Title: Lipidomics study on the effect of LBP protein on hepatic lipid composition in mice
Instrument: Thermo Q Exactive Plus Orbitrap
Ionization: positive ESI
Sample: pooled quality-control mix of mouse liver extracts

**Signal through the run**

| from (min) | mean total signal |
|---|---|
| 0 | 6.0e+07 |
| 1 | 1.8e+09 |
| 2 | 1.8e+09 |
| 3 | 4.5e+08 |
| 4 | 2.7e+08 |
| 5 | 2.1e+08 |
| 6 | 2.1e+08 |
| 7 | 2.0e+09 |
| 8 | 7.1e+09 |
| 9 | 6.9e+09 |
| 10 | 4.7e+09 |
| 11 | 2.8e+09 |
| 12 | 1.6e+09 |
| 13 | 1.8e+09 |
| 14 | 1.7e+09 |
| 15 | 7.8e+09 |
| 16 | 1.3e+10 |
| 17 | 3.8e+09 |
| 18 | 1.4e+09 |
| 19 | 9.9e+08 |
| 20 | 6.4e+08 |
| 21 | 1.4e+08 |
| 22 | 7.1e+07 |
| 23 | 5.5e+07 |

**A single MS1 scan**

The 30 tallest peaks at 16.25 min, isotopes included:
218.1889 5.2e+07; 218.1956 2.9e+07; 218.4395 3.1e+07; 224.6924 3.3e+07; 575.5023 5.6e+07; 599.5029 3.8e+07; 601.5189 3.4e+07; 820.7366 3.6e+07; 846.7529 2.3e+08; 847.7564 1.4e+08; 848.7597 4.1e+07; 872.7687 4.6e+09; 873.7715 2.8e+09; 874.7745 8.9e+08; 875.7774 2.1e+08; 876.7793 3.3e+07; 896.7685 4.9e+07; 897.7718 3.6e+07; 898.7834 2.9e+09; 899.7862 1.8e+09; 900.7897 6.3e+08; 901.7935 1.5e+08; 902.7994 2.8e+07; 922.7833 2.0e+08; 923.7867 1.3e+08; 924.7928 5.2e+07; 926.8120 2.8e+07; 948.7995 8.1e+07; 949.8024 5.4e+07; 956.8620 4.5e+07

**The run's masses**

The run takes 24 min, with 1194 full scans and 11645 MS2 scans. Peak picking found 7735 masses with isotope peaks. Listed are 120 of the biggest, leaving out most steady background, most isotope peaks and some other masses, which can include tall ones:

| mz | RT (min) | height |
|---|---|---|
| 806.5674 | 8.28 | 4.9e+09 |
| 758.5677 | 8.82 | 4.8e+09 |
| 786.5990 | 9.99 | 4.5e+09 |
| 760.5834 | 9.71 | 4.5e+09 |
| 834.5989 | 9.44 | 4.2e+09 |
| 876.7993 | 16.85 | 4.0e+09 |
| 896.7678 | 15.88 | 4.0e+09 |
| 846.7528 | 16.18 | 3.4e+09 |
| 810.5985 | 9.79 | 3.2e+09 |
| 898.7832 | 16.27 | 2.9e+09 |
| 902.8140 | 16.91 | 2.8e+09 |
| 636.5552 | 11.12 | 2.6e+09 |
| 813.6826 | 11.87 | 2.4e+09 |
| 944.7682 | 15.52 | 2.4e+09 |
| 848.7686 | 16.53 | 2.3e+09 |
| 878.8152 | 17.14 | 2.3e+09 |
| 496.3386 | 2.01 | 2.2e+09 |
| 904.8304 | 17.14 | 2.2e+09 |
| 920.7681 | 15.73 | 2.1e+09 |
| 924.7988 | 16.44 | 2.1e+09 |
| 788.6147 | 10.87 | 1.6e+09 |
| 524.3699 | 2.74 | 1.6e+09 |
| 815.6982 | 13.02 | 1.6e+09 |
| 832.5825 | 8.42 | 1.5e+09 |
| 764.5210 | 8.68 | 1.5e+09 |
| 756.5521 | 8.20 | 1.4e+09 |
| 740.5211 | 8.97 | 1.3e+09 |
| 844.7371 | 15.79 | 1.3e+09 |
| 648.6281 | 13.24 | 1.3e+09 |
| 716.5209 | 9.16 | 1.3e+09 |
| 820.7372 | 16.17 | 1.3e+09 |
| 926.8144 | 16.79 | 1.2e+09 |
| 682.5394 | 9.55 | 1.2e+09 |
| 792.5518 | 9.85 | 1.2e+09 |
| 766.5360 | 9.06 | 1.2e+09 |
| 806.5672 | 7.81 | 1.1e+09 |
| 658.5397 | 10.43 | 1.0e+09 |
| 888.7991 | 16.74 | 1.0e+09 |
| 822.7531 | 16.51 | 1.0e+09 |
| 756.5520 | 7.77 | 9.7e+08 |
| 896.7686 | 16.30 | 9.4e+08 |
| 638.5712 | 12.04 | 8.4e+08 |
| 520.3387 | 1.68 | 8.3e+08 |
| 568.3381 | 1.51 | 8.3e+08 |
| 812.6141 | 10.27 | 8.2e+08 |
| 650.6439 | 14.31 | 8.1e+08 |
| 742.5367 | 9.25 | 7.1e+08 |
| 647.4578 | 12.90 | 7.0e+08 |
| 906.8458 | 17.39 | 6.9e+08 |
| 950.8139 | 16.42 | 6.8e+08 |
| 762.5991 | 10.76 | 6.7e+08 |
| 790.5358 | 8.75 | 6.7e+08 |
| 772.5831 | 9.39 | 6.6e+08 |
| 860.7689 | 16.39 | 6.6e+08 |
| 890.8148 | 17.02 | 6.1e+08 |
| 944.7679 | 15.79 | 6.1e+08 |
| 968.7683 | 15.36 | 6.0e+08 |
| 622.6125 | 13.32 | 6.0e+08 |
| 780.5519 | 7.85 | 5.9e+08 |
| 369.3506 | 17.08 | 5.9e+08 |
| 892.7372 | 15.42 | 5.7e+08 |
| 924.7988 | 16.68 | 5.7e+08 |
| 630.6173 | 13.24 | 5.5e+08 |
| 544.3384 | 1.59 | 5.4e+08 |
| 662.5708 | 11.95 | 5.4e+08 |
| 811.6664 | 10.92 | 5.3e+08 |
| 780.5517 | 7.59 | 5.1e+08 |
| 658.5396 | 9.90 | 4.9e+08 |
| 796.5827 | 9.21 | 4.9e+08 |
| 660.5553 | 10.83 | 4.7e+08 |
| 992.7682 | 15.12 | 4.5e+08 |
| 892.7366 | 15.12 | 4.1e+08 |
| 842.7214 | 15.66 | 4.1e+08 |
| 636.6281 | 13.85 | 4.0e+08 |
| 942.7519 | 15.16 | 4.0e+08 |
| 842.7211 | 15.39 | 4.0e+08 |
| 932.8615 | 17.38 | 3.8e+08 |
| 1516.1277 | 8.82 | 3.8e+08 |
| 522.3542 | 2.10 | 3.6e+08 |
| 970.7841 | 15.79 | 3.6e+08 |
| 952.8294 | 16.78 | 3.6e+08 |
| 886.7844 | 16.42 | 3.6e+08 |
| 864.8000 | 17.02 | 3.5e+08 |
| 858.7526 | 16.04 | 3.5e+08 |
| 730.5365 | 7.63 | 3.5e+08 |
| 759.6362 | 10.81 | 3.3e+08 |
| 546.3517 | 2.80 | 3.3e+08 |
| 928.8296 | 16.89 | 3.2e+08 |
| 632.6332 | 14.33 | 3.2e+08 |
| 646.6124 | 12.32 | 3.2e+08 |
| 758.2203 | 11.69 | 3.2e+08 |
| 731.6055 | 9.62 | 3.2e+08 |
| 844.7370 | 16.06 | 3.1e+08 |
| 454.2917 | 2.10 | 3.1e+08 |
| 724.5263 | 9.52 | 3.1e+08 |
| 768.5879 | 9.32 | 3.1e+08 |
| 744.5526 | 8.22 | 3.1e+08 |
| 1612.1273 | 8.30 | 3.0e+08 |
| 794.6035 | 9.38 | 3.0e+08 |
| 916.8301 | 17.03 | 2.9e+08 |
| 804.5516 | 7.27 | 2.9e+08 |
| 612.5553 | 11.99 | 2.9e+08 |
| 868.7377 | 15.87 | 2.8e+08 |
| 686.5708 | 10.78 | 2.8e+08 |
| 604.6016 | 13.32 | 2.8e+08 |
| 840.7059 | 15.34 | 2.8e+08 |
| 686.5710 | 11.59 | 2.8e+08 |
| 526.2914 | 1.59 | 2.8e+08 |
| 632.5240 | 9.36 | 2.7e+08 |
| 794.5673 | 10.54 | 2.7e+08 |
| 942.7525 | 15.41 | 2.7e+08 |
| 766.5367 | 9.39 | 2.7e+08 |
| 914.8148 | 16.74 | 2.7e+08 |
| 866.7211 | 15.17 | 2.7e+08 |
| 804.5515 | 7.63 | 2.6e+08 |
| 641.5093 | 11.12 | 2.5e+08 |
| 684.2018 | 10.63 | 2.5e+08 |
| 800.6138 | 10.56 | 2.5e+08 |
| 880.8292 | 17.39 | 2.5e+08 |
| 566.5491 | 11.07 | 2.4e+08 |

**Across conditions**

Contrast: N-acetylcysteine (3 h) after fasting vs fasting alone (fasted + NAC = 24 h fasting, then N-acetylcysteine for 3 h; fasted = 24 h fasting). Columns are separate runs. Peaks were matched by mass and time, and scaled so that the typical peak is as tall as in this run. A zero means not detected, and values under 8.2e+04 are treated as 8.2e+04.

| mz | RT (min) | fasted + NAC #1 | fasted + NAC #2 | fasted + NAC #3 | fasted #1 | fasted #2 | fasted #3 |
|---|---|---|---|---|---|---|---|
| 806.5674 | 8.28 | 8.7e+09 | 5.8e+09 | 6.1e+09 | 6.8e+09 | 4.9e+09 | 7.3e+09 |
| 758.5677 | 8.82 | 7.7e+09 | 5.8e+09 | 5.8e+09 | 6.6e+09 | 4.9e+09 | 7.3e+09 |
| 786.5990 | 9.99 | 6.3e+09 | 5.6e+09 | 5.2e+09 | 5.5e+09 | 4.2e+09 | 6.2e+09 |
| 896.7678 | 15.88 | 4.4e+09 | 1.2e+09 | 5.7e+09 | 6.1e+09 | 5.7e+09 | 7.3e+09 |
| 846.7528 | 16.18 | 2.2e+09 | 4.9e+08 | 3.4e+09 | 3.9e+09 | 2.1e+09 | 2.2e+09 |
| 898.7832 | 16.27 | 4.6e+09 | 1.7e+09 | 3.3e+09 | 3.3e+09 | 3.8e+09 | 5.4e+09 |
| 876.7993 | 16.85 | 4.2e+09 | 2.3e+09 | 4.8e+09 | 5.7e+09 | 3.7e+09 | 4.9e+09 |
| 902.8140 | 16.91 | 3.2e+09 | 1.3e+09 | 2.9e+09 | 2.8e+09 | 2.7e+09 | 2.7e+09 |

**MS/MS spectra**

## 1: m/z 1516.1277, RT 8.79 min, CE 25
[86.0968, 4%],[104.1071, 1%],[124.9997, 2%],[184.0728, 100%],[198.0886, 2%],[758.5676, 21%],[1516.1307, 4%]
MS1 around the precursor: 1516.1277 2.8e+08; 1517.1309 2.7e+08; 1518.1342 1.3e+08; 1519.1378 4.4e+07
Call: [2M+H]+ of PC 34:2, C42H80NO8P. Another ion of the same compound would help confirm this. (p = 0.92).
Annotated peaks:
  184.0728: C5H15NO4P+
  1516.1307: precursor

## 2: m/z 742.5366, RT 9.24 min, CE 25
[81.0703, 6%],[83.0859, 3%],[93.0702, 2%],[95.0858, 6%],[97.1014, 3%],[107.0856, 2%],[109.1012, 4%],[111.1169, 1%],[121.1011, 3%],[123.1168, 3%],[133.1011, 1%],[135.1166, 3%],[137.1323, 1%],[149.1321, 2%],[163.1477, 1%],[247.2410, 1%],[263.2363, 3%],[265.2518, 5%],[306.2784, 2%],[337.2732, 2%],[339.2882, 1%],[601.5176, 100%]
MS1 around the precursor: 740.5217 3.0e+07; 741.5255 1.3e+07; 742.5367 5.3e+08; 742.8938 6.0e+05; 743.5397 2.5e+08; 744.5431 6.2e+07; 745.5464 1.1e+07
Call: Lipid: PE 36:3 (C41H76NO8P, [M+H]+). Only the total of carbons and double bonds is known.
Annotated peaks:
  81.0703: C6H9+
  95.0858: C7H11+
  601.5176: C39H69O4+ (C2H8NO4P lost)

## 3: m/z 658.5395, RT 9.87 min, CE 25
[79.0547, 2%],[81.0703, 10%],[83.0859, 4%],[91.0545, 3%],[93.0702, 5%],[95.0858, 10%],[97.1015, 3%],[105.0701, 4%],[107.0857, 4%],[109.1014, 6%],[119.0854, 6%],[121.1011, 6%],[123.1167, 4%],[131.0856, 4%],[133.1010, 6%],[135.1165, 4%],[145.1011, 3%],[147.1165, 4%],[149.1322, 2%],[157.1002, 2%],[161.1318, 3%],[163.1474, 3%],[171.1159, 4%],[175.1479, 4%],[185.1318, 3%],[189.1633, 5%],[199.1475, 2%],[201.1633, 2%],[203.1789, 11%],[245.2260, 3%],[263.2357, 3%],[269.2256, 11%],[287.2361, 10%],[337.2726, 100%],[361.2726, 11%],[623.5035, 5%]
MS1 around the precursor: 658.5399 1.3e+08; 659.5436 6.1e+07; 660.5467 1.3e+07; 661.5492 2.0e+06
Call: Fragments are those of a diacylglycerol. Mass fits DG 18:2_20:4, C41H68O5, as [M+NH4]+. Chain lengths come from the fragments; sn-positions and double-bond positions are open.
Annotated peaks:
  81.0703: C6H9+
  93.0702: C7H9+
  95.0858: C7H11+
  105.0701: C8H9+
  109.1014: C8H13+
  119.0854: C9H11+
  121.1011: C9H13+
  123.1167: C9H15+
  133.1010: C10H13+
  147.1165: C11H15+
  175.1479: C13H19+
  189.1633: C14H21+
  203.1789: C15H23+
  623.5035: C41H67O4+ (H2O + NH3 lost)

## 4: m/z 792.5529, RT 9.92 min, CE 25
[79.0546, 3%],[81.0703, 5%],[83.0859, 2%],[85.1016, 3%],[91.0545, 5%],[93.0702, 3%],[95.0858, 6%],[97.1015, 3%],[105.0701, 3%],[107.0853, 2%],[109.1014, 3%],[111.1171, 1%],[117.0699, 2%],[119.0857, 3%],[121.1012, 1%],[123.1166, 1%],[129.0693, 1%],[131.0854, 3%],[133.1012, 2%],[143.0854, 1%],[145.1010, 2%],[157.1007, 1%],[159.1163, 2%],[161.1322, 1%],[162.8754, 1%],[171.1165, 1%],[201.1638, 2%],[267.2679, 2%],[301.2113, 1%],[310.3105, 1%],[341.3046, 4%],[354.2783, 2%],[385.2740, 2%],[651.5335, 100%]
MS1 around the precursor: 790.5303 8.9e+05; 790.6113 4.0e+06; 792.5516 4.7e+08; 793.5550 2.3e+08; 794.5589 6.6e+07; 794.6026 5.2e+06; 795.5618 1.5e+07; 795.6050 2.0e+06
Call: Fragments are those of a phosphatidylethanolamine. Mass fits PE 40:6, C45H78NO8P, as [M+H]+.
Annotated peaks:
  81.0703: C6H9+
  91.0545: C7H7+
  95.0858: C7H11+
  341.3046: C21H41O3+

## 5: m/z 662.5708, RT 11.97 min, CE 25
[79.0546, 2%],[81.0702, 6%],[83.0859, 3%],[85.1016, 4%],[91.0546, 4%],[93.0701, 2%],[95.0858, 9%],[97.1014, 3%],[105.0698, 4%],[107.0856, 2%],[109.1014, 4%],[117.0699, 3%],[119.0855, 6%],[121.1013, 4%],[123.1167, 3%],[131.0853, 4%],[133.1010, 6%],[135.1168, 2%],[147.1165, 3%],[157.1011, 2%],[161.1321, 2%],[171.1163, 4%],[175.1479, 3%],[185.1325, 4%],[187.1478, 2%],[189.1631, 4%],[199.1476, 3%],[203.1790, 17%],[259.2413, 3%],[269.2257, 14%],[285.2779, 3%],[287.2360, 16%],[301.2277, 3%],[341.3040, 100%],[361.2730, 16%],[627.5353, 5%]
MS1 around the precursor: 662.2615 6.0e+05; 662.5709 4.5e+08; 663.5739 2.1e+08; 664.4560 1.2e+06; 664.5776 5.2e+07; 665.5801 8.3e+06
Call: Level 3: DG 18:0_20:4 | C41H72O5 | [M+NH4]+. Chain lengths come from the fragments; sn-positions and double-bond positions are open.
Annotated peaks:
  81.0702: C6H9+
  95.0858: C7H11+
  109.1014: C8H13+
  119.0855: C9H11+
  133.1010: C10H13+
  171.1163: C13H15+
  203.1790: C15H23+
  269.2257: C20H29+
  361.2730: C23H37O3+
  627.5353: C41H71O4+ (H2O + NH3 lost)

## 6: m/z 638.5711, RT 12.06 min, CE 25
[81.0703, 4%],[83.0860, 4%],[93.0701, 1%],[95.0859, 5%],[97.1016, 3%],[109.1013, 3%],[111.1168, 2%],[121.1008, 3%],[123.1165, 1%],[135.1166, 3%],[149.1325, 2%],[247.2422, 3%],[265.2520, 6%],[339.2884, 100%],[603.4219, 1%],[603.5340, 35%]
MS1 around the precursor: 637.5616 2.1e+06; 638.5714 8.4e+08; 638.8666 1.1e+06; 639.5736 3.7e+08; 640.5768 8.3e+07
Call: [M+NH4]+ of DG 18:1_18:1, C39H72O5 (rule-based lipid annotation).
Annotated peaks:
  81.0703: C6H9+
  95.0859: C7H11+
  265.2520: C18H33O+
  603.5340: C39H71O4+ (H2O + NH3 lost)

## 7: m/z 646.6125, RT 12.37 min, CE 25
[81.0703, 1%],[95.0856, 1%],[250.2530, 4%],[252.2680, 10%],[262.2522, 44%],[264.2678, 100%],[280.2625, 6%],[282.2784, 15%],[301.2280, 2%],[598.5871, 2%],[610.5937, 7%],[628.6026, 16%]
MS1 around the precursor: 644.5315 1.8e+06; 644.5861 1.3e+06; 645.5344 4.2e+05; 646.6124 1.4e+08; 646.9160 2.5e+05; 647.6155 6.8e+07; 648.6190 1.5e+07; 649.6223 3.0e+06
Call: Cer 42:3;O2, C42H79NO3, [M+H]+; ceramide by its class-specific fragments.
Annotated peaks:
  252.2680: C17H34N+
  282.2784: C18H36NO+
  610.5937: C42H76NO+ (2 H2O lost)
  628.6026: C42H78NO2+ (H2O lost)

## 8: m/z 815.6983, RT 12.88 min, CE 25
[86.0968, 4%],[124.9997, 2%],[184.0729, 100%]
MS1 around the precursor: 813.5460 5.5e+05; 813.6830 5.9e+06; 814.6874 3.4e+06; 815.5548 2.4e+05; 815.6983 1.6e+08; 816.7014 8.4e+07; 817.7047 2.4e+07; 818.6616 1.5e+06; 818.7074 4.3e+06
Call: [M+H]+ of SM 42:1;O2, C47H95N2O6P. (p = 0.92).
Annotated peaks:
  86.0968: C5H12N+
  184.0729: C5H15NO4P+

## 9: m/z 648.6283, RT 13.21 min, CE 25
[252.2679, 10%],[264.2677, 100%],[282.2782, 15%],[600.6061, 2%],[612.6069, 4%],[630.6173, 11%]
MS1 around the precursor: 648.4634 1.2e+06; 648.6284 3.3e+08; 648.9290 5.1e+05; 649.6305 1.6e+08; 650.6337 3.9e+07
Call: The fragments point to ceramide: Cer 18:1;O2/24:1, C42H81NO3, [M+H]+.
Annotated peaks:
  252.2679: C17H34N+
  612.6069: C42H78NO+ (2 H2O lost)
  630.6173: C42H80NO2+ (H2O lost)

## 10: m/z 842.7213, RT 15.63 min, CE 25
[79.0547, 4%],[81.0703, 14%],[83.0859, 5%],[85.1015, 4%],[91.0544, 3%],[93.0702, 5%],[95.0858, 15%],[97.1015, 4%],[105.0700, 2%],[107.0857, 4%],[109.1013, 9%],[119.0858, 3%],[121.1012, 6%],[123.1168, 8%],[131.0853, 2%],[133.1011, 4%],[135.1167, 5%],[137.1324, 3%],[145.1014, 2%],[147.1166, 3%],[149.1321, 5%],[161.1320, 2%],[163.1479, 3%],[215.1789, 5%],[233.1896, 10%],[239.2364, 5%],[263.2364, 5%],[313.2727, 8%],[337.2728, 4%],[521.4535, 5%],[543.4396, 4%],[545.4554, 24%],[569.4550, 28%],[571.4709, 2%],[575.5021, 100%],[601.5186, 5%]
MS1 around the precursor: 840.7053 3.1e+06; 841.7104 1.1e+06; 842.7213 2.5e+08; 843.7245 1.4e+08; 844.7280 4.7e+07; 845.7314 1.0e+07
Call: Level 3: TG 50:5 | C53H92O6 | [M+NH4]+.
Annotated peaks:
  81.0703: C6H9+
  83.0859: C6H11+
  93.0702: C7H9+
  95.0858: C7H11+
  97.1015: C7H13+
  109.1013: C8H13+
  121.1012: C9H13+
  123.1168: C9H15+
  135.1167: C10H15+
  149.1321: C11H17+
  215.1789: C16H23+
  233.1896: C16H25O+
  239.2364: C16H31O+
  263.2364: C18H31O+
  337.2728: C21H37O3+
  543.4396: C35H59O4+
  545.4554: C35H61O4+
  569.4550: C37H61O4+
  575.5021: C37H67O4+
  601.5186: C39H69O4+

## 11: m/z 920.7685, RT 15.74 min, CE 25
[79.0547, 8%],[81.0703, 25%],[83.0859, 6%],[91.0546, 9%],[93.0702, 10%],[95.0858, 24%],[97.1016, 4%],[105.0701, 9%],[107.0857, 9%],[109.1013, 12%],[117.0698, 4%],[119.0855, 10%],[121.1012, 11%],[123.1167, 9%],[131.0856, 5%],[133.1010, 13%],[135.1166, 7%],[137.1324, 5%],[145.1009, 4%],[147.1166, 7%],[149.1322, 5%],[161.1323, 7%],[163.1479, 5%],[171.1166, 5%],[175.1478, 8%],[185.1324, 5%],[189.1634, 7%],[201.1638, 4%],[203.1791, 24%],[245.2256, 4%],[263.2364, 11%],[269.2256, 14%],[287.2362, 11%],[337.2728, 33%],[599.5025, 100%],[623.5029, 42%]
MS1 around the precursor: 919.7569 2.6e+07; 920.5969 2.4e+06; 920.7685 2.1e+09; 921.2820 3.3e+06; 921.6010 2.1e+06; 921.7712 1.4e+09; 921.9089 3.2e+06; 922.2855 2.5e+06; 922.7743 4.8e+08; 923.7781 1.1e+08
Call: Level 3: TG 56:8 | C59H98O6 | [M+NH4]+. Only the total of carbons and double bonds is known.
Annotated peaks:
  79.0547: C6H7+
  81.0703: C6H9+
  83.0859: C6H11+
  91.0546: C7H7+
  93.0702: C7H9+
  95.0858: C7H11+
  105.0701: C8H9+
  107.0857: C8H11+
  109.1013: C8H13+
  117.0698: C9H9+
  119.0855: C9H11+
  121.1012: C9H13+
  123.1167: C9H15+
  131.0856: C10H11+
  133.1010: C10H13+
  135.1166: C10H15+
  137.1324: C10H17+
  147.1166: C11H15+
  149.1322: C11H17+
  161.1323: C12H17+
  163.1479: C12H19+
  171.1166: C13H15+
  175.1478: C13H19+
  185.1324: C14H17+
  189.1634: C14H21+
  203.1791: C15H23+
  263.2364: C18H31O+
  287.2362: C20H31O+
  337.2728: C21H37O3+
  599.5025: C39H67O4+
  623.5029: C41H67O4+

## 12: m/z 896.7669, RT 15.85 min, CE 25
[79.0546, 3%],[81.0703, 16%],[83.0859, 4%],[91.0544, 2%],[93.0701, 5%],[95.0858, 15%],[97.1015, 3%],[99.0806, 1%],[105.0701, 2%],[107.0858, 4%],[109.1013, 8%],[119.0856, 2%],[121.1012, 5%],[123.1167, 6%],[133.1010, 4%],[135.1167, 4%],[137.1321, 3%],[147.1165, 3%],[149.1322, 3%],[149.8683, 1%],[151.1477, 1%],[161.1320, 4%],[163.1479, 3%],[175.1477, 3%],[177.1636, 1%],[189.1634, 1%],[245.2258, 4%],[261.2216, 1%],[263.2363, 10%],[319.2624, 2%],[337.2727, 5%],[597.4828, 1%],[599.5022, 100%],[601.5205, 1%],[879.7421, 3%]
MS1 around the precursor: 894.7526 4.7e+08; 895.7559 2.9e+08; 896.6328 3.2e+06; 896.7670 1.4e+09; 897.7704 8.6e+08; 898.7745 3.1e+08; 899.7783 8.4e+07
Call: [M+NH4]+ of TG 54:6, C57H98O6 (rule-based lipid annotation). Only the total of carbons and double bonds is known.
Annotated peaks:
  81.0703: C6H9+
  83.0859: C6H11+
  93.0701: C7H9+
  95.0858: C7H11+
  109.1013: C8H13+
  121.1012: C9H13+
  123.1167: C9H15+
  245.2258: C18H29+
  263.2363: C18H31O+
  599.5022: C39H67O4+

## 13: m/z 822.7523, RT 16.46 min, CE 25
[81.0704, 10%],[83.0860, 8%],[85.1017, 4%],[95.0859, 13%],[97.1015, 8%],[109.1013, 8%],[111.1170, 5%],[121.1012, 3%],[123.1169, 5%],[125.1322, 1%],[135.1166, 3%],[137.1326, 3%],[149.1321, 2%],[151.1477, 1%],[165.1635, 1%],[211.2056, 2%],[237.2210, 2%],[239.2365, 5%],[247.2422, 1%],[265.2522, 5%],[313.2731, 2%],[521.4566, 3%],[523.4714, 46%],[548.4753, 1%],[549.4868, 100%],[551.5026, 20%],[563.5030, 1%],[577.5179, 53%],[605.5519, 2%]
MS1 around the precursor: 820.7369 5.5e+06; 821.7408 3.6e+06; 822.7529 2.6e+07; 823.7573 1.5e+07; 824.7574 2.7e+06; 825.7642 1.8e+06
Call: [M+NH4]+ of TG 48:1, C51H96O6 (rule-based lipid annotation). Only the total of carbons and double bonds is known.
Annotated peaks:
  81.0704: C6H9+
  83.0860: C6H11+
  95.0859: C7H11+
  97.1015: C7H13+
  109.1013: C8H13+
  111.1170: C8H15+
  123.1169: C9H15+
  239.2365: C16H31O+
  265.2522: C18H33O+
  523.4714: C33H63O4+
  549.4868: C35H65O4+
  551.5026: C35H67O4+
  577.5179: C37H69O4+

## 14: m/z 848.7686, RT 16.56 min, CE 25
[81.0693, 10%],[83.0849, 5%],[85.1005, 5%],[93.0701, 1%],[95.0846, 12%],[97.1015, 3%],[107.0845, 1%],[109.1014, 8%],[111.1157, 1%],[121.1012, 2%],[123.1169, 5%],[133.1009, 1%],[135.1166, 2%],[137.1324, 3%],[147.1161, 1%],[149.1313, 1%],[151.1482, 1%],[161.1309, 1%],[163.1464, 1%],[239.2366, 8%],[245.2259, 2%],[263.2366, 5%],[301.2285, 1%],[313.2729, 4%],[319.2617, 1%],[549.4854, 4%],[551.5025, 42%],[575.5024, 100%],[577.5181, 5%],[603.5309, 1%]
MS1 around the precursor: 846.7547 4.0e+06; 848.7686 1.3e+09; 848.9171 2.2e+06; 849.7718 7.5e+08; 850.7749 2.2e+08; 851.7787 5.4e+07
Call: Level 3: TG 50:2 | C53H98O6 | [M+NH4]+.
Annotated peaks:
  81.0693: C6H9+
  83.0849: C6H11+
  85.1005: C6H13+
  109.1014: C8H13+
  123.1169: C9H15+
  239.2366: C16H31O+
  263.2366: C18H31O+
  551.5025: C35H67O4+
  575.5024: C37H67O4+
  577.5181: C37H69O4+

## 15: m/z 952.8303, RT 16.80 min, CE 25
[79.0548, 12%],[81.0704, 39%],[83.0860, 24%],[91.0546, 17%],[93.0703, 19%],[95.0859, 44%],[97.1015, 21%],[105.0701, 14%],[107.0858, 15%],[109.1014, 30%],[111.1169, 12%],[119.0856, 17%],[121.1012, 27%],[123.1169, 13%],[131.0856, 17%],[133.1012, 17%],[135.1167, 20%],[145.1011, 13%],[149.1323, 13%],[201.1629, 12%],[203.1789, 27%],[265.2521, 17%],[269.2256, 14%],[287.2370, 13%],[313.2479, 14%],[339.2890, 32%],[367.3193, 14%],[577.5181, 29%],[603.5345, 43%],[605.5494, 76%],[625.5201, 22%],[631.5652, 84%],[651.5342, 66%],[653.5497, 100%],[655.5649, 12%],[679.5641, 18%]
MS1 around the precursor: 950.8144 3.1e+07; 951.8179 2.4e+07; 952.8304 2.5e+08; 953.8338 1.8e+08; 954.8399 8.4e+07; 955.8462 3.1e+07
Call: triacylglycerol; TG 58:6; C61H106O6; [M+NH4]+.
Annotated peaks:
  79.0548: C6H7+
  81.0704: C6H9+
  83.0860: C6H11+
  91.0546: C7H7+
  93.0703: C7H9+
  95.0859: C7H11+
  97.1015: C7H13+
  105.0701: C8H9+
  107.0858: C8H11+
  109.1014: C8H13+
  111.1169: C8H15+
  119.0856: C9H11+
  121.1012: C9H13+
  123.1169: C9H15+
  131.0856: C10H11+
  133.1012: C10H13+
  135.1167: C10H15+
  145.1011: C11H13+
  149.1323: C11H17+
  203.1789: C15H23+
  265.2521: C18H33O+
  287.2370: C20H31O+
  339.2890: C21H39O3+
  577.5181: C37H69O4+
  603.5345: C39H71O4+
  605.5494: C39H73O4+
  625.5201: C41H69O4+
  631.5652: C41H75O4+
  651.5342: C43H71O4+
  653.5497: C43H73O4+
  655.5649: C43H75O4+
  679.5641: C45H75O4+

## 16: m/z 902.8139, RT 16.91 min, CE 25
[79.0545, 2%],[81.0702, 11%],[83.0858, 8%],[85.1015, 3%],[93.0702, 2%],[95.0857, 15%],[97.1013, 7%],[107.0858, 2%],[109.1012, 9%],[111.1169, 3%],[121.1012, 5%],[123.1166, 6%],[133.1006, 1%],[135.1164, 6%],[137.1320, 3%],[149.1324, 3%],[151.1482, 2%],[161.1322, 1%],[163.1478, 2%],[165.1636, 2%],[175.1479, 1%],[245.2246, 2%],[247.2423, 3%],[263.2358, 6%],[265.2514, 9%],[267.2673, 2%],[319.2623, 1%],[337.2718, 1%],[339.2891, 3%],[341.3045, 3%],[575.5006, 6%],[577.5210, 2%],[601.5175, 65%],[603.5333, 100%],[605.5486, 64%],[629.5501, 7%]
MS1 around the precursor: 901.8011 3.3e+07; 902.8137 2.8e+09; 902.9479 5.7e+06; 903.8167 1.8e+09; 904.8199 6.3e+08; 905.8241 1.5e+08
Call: [M+NH4]+ of TG 54:3, C57H104O6 (rule-based lipid annotation). Only the total of carbons and double bonds is known.
Annotated peaks:
  81.0702: C6H9+
  83.0858: C6H11+
  95.0857: C7H11+
  97.1013: C7H13+
  109.1012: C8H13+
  121.1012: C9H13+
  123.1166: C9H15+
  135.1164: C10H15+
  601.5175: C39H69O4+
  603.5333: C39H71O4+
  629.5501: C41H73O4+

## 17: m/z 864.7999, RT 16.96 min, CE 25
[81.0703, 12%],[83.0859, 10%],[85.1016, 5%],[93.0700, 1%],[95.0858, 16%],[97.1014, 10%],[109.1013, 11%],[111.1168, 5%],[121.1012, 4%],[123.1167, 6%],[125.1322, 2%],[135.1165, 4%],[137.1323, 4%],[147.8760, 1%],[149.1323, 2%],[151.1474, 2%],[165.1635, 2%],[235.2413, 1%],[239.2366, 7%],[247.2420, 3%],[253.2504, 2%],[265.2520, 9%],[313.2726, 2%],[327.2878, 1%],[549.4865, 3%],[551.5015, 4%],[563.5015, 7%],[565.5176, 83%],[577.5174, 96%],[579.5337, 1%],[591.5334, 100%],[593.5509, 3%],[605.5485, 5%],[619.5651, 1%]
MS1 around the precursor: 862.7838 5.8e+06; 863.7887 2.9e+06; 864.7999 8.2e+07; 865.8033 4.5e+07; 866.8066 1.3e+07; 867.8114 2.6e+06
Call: Lipid: TG 51:1 (C54H102O6, [M+NH4]+). Only the total of carbons and double bonds is known.
Annotated peaks:
  81.0703: C6H9+
  83.0859: C6H11+
  85.1016: C6H13+
  95.0858: C7H11+
  97.1014: C7H13+
  109.1013: C8H13+
  111.1168: C8H15+
  123.1167: C9H15+
  135.1165: C10H15+
  239.2366: C16H31O+
  265.2520: C18H33O+
  565.5176: C36H69O4+
  577.5174: C37H69O4+
  591.5334: C38H71O4+

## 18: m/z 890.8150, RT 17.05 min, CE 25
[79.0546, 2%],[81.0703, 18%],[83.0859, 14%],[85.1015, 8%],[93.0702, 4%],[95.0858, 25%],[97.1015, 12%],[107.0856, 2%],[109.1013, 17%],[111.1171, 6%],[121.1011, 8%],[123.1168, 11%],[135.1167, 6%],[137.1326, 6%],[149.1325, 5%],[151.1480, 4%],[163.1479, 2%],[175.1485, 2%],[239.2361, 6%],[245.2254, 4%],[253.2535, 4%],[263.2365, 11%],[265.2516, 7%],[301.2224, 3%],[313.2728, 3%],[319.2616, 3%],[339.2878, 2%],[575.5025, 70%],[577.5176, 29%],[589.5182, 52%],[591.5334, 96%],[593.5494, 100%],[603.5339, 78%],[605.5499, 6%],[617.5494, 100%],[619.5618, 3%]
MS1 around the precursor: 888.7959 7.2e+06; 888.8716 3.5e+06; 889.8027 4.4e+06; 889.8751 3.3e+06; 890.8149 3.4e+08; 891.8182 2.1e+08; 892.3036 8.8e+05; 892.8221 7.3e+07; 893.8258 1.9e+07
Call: Level 3: TG 53:2 | C56H104O6 | [M+NH4]+. Sum composition; the individual chains are not resolved.
Annotated peaks:
  81.0703: C6H9+
  83.0859: C6H11+
  85.1015: C6H13+
  95.0858: C7H11+
  97.1015: C7H13+
  109.1013: C8H13+
  111.1171: C8H15+
  121.1011: C9H13+
  123.1168: C9H15+
  135.1167: C10H15+
  137.1326: C10H17+
  149.1325: C11H17+
  263.2365: C18H31O+
  575.5025: C37H67O4+
  577.5176: C37H69O4+
  589.5182: C38H69O4+
  591.5334: C38H71O4+
  593.5494: C38H73O4+
  603.5339: C39H71O4+
  605.5499: C39H73O4+
  617.5494: C40H73O4+

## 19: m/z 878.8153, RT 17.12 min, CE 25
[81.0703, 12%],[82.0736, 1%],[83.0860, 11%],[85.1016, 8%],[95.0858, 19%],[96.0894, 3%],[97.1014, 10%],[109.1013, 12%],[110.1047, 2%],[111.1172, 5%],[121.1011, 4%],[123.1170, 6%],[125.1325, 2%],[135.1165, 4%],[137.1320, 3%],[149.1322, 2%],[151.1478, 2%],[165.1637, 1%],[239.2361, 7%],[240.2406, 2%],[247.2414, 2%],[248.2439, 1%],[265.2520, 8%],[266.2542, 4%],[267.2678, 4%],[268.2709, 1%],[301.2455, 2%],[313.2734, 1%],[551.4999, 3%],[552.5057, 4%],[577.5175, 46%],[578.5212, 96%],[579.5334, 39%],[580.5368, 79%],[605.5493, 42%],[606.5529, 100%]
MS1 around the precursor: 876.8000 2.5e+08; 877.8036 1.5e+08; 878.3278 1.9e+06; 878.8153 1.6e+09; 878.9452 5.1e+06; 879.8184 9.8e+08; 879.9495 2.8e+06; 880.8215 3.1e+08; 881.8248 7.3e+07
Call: triacylglycerol; TG 52:1; C55H104O6; [M+NH4]+. Only the total of carbons and double bonds is known.
Annotated peaks:
  81.0703: C6H9+
  83.0860: C6H11+
  85.1016: C6H13+
  95.0858: C7H11+
  97.1014: C7H13+
  109.1013: C8H13+
  111.1172: C8H15+
  121.1011: C9H13+
  123.1170: C9H15+
  265.2520: C18H33O+
  577.5175: C37H69O4+
  579.5334: C37H71O4+
  605.5493: C39H73O4+

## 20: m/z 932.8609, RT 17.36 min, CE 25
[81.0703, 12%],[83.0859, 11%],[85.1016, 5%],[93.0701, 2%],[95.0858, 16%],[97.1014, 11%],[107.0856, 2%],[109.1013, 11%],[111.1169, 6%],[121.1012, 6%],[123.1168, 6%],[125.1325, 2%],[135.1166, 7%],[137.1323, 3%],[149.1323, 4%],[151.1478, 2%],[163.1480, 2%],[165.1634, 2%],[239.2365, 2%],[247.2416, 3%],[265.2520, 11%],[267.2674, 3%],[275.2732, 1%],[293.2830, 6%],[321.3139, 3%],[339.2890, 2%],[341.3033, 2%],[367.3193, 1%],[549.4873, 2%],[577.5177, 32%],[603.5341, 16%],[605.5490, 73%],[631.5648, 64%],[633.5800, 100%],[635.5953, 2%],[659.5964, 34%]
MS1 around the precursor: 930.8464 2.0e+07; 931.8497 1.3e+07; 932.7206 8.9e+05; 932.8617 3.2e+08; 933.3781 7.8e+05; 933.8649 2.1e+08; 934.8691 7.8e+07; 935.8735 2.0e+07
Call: [M+NH4]+ of TG 56:2, C59H110O6 (rule-based lipid annotation).
Annotated peaks:
  81.0703: C6H9+
  83.0859: C6H11+
  85.1016: C6H13+
  95.0858: C7H11+
  97.1014: C7H13+
  109.1013: C8H13+
  111.1169: C8H15+
  121.1012: C9H13+
  123.1168: C9H15+
  135.1166: C10H15+
  265.2520: C18H33O+
  577.5177: C37H69O4+
  603.5341: C39H71O4+
  605.5490: C39H73O4+
  631.5648: C41H75O4+
  633.5800: C41H77O4+
  659.5964: C43H79O4+

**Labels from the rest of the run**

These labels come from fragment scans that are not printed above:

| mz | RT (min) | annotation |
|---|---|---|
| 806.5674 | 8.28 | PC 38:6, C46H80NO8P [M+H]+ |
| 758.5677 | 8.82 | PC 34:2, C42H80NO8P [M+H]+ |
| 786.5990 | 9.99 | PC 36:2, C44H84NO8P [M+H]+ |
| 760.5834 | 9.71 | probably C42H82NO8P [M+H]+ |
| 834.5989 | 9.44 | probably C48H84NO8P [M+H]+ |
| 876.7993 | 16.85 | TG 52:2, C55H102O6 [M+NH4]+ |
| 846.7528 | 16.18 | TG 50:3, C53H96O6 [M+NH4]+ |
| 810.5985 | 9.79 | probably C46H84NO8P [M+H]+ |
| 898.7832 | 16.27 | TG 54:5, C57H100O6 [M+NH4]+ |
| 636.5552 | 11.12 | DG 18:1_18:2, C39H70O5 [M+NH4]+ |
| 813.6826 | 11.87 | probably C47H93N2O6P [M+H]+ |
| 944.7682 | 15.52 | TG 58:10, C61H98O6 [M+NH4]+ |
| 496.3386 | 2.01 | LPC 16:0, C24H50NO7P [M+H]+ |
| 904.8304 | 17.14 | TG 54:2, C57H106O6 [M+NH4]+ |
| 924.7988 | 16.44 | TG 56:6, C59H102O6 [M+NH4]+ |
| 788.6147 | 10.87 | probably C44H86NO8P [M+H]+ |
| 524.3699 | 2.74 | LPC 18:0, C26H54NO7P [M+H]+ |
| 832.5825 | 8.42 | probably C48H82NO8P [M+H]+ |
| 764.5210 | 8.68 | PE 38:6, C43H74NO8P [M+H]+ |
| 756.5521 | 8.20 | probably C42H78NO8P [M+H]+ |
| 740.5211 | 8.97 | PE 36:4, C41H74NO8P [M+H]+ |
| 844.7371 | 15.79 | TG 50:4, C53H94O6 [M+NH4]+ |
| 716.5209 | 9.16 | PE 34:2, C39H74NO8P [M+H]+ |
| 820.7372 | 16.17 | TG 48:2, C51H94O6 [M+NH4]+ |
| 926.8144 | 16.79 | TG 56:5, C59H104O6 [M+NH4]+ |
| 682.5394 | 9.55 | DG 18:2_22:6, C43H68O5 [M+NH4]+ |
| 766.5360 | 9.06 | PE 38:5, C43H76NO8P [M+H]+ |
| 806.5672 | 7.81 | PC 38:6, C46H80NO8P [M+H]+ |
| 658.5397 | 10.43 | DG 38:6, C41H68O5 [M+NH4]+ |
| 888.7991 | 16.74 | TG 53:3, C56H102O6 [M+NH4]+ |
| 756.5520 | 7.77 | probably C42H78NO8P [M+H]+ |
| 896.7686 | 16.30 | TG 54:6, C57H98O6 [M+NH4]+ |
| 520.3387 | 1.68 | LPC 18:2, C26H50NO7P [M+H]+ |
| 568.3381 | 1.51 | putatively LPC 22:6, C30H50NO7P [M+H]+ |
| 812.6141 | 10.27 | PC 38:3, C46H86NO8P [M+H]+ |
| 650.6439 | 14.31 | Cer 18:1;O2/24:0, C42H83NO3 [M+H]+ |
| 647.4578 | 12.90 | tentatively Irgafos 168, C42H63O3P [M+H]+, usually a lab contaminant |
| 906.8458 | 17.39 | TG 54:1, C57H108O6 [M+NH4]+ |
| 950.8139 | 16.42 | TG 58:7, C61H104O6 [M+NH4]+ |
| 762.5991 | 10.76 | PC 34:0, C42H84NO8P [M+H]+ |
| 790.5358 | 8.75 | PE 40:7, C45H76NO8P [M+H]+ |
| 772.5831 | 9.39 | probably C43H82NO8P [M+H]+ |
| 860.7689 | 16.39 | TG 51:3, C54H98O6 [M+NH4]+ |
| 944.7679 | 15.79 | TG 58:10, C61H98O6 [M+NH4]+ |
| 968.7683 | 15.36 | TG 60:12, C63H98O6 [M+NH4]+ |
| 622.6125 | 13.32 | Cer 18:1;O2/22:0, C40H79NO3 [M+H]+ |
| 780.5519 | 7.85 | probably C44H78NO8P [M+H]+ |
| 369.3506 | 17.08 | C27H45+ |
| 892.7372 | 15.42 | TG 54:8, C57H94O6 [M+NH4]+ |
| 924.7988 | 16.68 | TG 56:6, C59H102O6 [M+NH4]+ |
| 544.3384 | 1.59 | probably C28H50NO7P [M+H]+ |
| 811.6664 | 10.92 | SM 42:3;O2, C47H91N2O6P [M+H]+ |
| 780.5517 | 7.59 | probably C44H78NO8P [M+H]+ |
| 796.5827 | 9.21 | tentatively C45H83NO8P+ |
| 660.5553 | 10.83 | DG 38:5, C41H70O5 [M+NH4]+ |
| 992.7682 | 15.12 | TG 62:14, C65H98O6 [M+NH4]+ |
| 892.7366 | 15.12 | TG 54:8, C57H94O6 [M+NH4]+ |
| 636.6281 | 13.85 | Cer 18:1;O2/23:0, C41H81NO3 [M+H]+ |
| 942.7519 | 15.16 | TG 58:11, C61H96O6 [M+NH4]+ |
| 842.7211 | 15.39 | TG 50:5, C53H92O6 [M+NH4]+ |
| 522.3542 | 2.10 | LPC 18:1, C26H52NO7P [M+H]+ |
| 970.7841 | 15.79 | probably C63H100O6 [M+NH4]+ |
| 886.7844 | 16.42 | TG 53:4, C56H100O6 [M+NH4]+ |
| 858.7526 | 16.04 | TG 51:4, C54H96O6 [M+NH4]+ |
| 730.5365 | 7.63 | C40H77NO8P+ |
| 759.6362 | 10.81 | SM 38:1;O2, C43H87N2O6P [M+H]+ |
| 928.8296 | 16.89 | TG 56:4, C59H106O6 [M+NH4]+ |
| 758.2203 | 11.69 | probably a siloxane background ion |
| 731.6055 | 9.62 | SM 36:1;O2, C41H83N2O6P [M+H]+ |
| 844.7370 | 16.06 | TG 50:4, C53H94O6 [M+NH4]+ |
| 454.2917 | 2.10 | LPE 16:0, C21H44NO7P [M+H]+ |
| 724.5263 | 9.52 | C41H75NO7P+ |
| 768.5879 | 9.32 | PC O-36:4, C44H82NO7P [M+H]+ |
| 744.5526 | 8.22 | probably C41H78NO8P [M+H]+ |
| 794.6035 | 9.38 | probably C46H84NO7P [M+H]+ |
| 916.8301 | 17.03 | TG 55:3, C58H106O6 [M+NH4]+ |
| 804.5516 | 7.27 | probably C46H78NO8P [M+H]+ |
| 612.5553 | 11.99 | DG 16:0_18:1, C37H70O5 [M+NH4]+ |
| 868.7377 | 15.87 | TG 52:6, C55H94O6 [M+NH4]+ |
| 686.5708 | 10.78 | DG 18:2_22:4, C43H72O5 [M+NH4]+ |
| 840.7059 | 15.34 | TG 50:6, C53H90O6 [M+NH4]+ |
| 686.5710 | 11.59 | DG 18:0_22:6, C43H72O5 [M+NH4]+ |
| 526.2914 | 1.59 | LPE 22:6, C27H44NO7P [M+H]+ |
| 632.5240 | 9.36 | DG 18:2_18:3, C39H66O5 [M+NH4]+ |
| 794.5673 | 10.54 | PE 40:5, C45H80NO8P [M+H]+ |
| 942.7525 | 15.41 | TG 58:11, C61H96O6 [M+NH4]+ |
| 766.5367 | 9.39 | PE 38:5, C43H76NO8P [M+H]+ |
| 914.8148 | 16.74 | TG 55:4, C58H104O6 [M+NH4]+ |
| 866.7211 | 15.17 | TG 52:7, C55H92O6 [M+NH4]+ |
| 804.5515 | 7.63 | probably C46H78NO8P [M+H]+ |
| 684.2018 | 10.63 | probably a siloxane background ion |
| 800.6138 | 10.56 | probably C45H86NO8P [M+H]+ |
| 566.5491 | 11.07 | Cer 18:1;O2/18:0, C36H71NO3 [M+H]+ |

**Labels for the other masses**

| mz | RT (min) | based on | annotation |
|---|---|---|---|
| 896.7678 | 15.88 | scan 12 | TG 54:6, C57H98O6 [M+NH4]+ |
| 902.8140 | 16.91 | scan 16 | TG 54:3, C57H104O6 [M+NH4]+ |
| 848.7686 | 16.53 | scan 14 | TG 50:2, C53H98O6 [M+NH4]+ |
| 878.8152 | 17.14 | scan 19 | TG 52:1, C55H104O6 [M+NH4]+ |
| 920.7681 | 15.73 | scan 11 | TG 56:8, C59H98O6 [M+NH4]+ |
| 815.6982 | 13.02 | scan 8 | SM 42:1;O2, C47H95N2O6P [M+H]+ |
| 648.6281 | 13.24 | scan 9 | Cer 18:1;O2/24:1, C42H81NO3 [M+H]+ |
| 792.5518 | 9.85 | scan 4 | PE 40:6, C45H78NO8P [M+H]+ |
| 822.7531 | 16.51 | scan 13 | TG 48:1, C51H96O6 [M+NH4]+ |
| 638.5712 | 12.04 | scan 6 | DG 18:1_18:1, C39H72O5 [M+NH4]+ |
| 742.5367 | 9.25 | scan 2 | PE 36:3, C41H76NO8P [M+H]+ |
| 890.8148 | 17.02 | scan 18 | TG 53:2, C56H104O6 [M+NH4]+ |
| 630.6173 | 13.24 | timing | probably [M+H-H2O]+ of the molecule that gives 648.6281 (Cer 18:1;O2/24:1) |
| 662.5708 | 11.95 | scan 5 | DG 18:0_20:4, C41H72O5 [M+NH4]+ |
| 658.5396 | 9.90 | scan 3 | DG 18:2_20:4, C41H68O5 [M+NH4]+ |
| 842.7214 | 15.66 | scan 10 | TG 50:5, C53H92O6 [M+NH4]+ |
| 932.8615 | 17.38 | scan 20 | TG 56:2, C59H110O6 [M+NH4]+ |
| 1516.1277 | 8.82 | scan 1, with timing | probably [2M+H]+ of the molecule that gives 758.5677 (PC 34:2) |
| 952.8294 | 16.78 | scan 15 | TG 58:6, C61H106O6 [M+NH4]+ |
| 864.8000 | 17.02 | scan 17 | TG 51:1, C54H102O6 [M+NH4]+ |
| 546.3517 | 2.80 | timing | probably [M+Na]+ of the molecule that gives 524.3699 (LPC 18:0) |
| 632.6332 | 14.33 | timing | probably [M+H-H2O]+ of the molecule that gives 650.6439 (Cer 18:1;O2/24:0) |
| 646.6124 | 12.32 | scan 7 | Cer 42:3;O2, C42H79NO3 [M+H]+ |
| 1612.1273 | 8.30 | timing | probably [2M+H]+ of the molecule that gives 806.5674 (PC 38:6) |
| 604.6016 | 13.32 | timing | probably [M+H-H2O]+ of the molecule that gives 622.6125 (Cer 18:1;O2/22:0) |
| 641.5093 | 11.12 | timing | probably [M+Na]+ of the molecule that gives 636.5552 (DG 18:1_18:2) |
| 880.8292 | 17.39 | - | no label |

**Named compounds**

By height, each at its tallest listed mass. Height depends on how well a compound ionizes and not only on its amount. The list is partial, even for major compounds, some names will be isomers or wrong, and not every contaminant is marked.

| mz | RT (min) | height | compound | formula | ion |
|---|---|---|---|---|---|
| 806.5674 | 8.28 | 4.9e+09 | PC 38:6 | C46H80NO8P | [M+H]+ |
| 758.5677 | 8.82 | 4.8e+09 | PC 34:2 | C42H80NO8P | [M+H]+ |
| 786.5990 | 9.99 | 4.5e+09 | PC 36:2 | C44H84NO8P | [M+H]+ |
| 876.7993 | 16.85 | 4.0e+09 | TG 52:2 | C55H102O6 | [M+NH4]+ |
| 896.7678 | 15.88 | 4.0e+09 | TG 54:6 | C57H98O6 | [M+NH4]+ |
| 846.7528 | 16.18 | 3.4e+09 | TG 50:3 | C53H96O6 | [M+NH4]+ |
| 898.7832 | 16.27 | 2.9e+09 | TG 54:5 | C57H100O6 | [M+NH4]+ |
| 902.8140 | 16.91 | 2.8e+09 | TG 54:3 | C57H104O6 | [M+NH4]+ |
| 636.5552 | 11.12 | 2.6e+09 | DG 18:1_18:2 | C39H70O5 | [M+NH4]+ |
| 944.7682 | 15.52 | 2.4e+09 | TG 58:10 | C61H98O6 | [M+NH4]+ |
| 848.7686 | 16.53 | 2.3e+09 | TG 50:2 | C53H98O6 | [M+NH4]+ |
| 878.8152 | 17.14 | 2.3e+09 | TG 52:1 | C55H104O6 | [M+NH4]+ |
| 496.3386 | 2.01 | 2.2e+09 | LPC 16:0 | C24H50NO7P | [M+H]+ |
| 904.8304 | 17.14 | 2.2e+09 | TG 54:2 | C57H106O6 | [M+NH4]+ |
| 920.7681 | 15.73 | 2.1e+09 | TG 56:8 | C59H98O6 | [M+NH4]+ |
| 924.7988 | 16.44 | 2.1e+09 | TG 56:6 | C59H102O6 | [M+NH4]+ |
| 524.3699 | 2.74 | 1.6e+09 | LPC 18:0 | C26H54NO7P | [M+H]+ |
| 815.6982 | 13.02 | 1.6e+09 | SM 42:1;O2 | C47H95N2O6P | [M+H]+ |
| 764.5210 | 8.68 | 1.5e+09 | PE 38:6 | C43H74NO8P | [M+H]+ |
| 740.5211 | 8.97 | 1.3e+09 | PE 36:4 | C41H74NO8P | [M+H]+ |
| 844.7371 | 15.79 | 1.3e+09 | TG 50:4 | C53H94O6 | [M+NH4]+ |
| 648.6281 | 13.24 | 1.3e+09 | Cer 18:1;O2/24:1 | C42H81NO3 | [M+H]+ |
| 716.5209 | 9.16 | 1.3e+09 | PE 34:2 | C39H74NO8P | [M+H]+ |
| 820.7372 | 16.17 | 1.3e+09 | TG 48:2 | C51H94O6 | [M+NH4]+ |
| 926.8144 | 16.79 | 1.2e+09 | TG 56:5 | C59H104O6 | [M+NH4]+ |
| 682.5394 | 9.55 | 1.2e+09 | DG 18:2_22:6 | C43H68O5 | [M+NH4]+ |
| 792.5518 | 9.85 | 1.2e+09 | PE 40:6 | C45H78NO8P | [M+H]+ |
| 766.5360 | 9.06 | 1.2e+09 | PE 38:5 | C43H76NO8P | [M+H]+ |
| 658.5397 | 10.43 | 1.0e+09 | DG 38:6 | C41H68O5 | [M+NH4]+ |
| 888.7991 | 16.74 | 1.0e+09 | TG 53:3 | C56H102O6 | [M+NH4]+ |
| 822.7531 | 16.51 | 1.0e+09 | TG 48:1 | C51H96O6 | [M+NH4]+ |
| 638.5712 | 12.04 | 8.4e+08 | DG 18:1_18:1 | C39H72O5 | [M+NH4]+ |
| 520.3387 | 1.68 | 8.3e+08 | LPC 18:2 | C26H50NO7P | [M+H]+ |
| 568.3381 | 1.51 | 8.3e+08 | putatively LPC 22:6 | C30H50NO7P | [M+H]+ |
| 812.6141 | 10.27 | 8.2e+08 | PC 38:3 | C46H86NO8P | [M+H]+ |
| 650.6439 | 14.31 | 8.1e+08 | Cer 18:1;O2/24:0 | C42H83NO3 | [M+H]+ |
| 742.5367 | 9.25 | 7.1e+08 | PE 36:3 | C41H76NO8P | [M+H]+ |
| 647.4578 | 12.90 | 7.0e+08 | tentatively Irgafos 168, usually a lab contaminant | C42H63O3P | [M+H]+ |
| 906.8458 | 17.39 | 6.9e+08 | TG 54:1 | C57H108O6 | [M+NH4]+ |
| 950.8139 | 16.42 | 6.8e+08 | TG 58:7 | C61H104O6 | [M+NH4]+ |
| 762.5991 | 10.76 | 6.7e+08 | PC 34:0 | C42H84NO8P | [M+H]+ |
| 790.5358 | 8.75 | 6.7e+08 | PE 40:7 | C45H76NO8P | [M+H]+ |
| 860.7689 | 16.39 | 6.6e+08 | TG 51:3 | C54H98O6 | [M+NH4]+ |
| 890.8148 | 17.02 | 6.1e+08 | TG 53:2 | C56H104O6 | [M+NH4]+ |
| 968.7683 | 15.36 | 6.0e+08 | TG 60:12 | C63H98O6 | [M+NH4]+ |
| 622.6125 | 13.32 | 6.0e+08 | Cer 18:1;O2/22:0 | C40H79NO3 | [M+H]+ |
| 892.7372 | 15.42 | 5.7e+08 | TG 54:8 | C57H94O6 | [M+NH4]+ |
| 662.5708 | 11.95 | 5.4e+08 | DG 18:0_20:4 | C41H72O5 | [M+NH4]+ |
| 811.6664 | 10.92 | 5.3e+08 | SM 42:3;O2 | C47H91N2O6P | [M+H]+ |
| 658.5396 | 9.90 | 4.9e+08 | DG 18:2_20:4 | C41H68O5 | [M+NH4]+ |
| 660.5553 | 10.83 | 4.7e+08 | DG 38:5 | C41H70O5 | [M+NH4]+ |
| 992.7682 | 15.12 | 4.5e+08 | TG 62:14 | C65H98O6 | [M+NH4]+ |
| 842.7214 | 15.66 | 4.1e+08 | TG 50:5 | C53H92O6 | [M+NH4]+ |
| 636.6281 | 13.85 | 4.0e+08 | Cer 18:1;O2/23:0 | C41H81NO3 | [M+H]+ |
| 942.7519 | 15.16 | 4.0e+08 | TG 58:11 | C61H96O6 | [M+NH4]+ |
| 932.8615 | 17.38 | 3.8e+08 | TG 56:2 | C59H110O6 | [M+NH4]+ |
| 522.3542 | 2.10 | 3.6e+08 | LPC 18:1 | C26H52NO7P | [M+H]+ |
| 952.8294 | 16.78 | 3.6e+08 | TG 58:6 | C61H106O6 | [M+NH4]+ |
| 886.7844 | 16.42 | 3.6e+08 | TG 53:4 | C56H100O6 | [M+NH4]+ |
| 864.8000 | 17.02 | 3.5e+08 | TG 51:1 | C54H102O6 | [M+NH4]+ |
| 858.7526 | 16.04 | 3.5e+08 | TG 51:4 | C54H96O6 | [M+NH4]+ |
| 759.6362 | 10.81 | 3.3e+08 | SM 38:1;O2 | C43H87N2O6P | [M+H]+ |
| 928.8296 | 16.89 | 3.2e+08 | TG 56:4 | C59H106O6 | [M+NH4]+ |
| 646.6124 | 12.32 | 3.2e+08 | Cer 42:3;O2 | C42H79NO3 | [M+H]+ |
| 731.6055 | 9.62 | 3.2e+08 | SM 36:1;O2 | C41H83N2O6P | [M+H]+ |
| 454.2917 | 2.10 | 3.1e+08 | LPE 16:0 | C21H44NO7P | [M+H]+ |
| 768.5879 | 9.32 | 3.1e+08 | PC O-36:4 | C44H82NO7P | [M+H]+ |
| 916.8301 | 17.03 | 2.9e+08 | TG 55:3 | C58H106O6 | [M+NH4]+ |

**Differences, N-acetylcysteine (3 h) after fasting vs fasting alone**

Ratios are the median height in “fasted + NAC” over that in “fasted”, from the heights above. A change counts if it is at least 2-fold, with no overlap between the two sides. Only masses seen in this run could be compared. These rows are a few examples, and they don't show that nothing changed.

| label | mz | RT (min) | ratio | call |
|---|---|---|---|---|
| TG 54:3, C57H104O6 [M+NH4]+ | 902.8140 | 16.91 | 1.1 | not clearly different |
| PC 36:2, C44H84NO8P [M+H]+ | 786.5990 | 9.99 | 1 | not clearly different |
| TG 50:3, C53H96O6 [M+NH4]+ | 846.7528 | 16.18 | 1 | not clearly different |
| PC 38:6, C46H80NO8P [M+H]+ | 806.5674 | 8.28 | 0.9 | not clearly different |
| PC 34:2, C42H80NO8P [M+H]+ | 758.5677 | 8.82 | 0.88 | not clearly different |
| TG 54:5, C57H100O6 [M+NH4]+ | 898.7832 | 16.27 | 0.87 | not clearly different |
| TG 52:2, C55H102O6 [M+NH4]+ | 876.7993 | 16.85 | 0.86 | not clearly different |
| TG 54:6, C57H98O6 [M+NH4]+ | 896.7678 | 15.88 | 0.72 | not clearly different |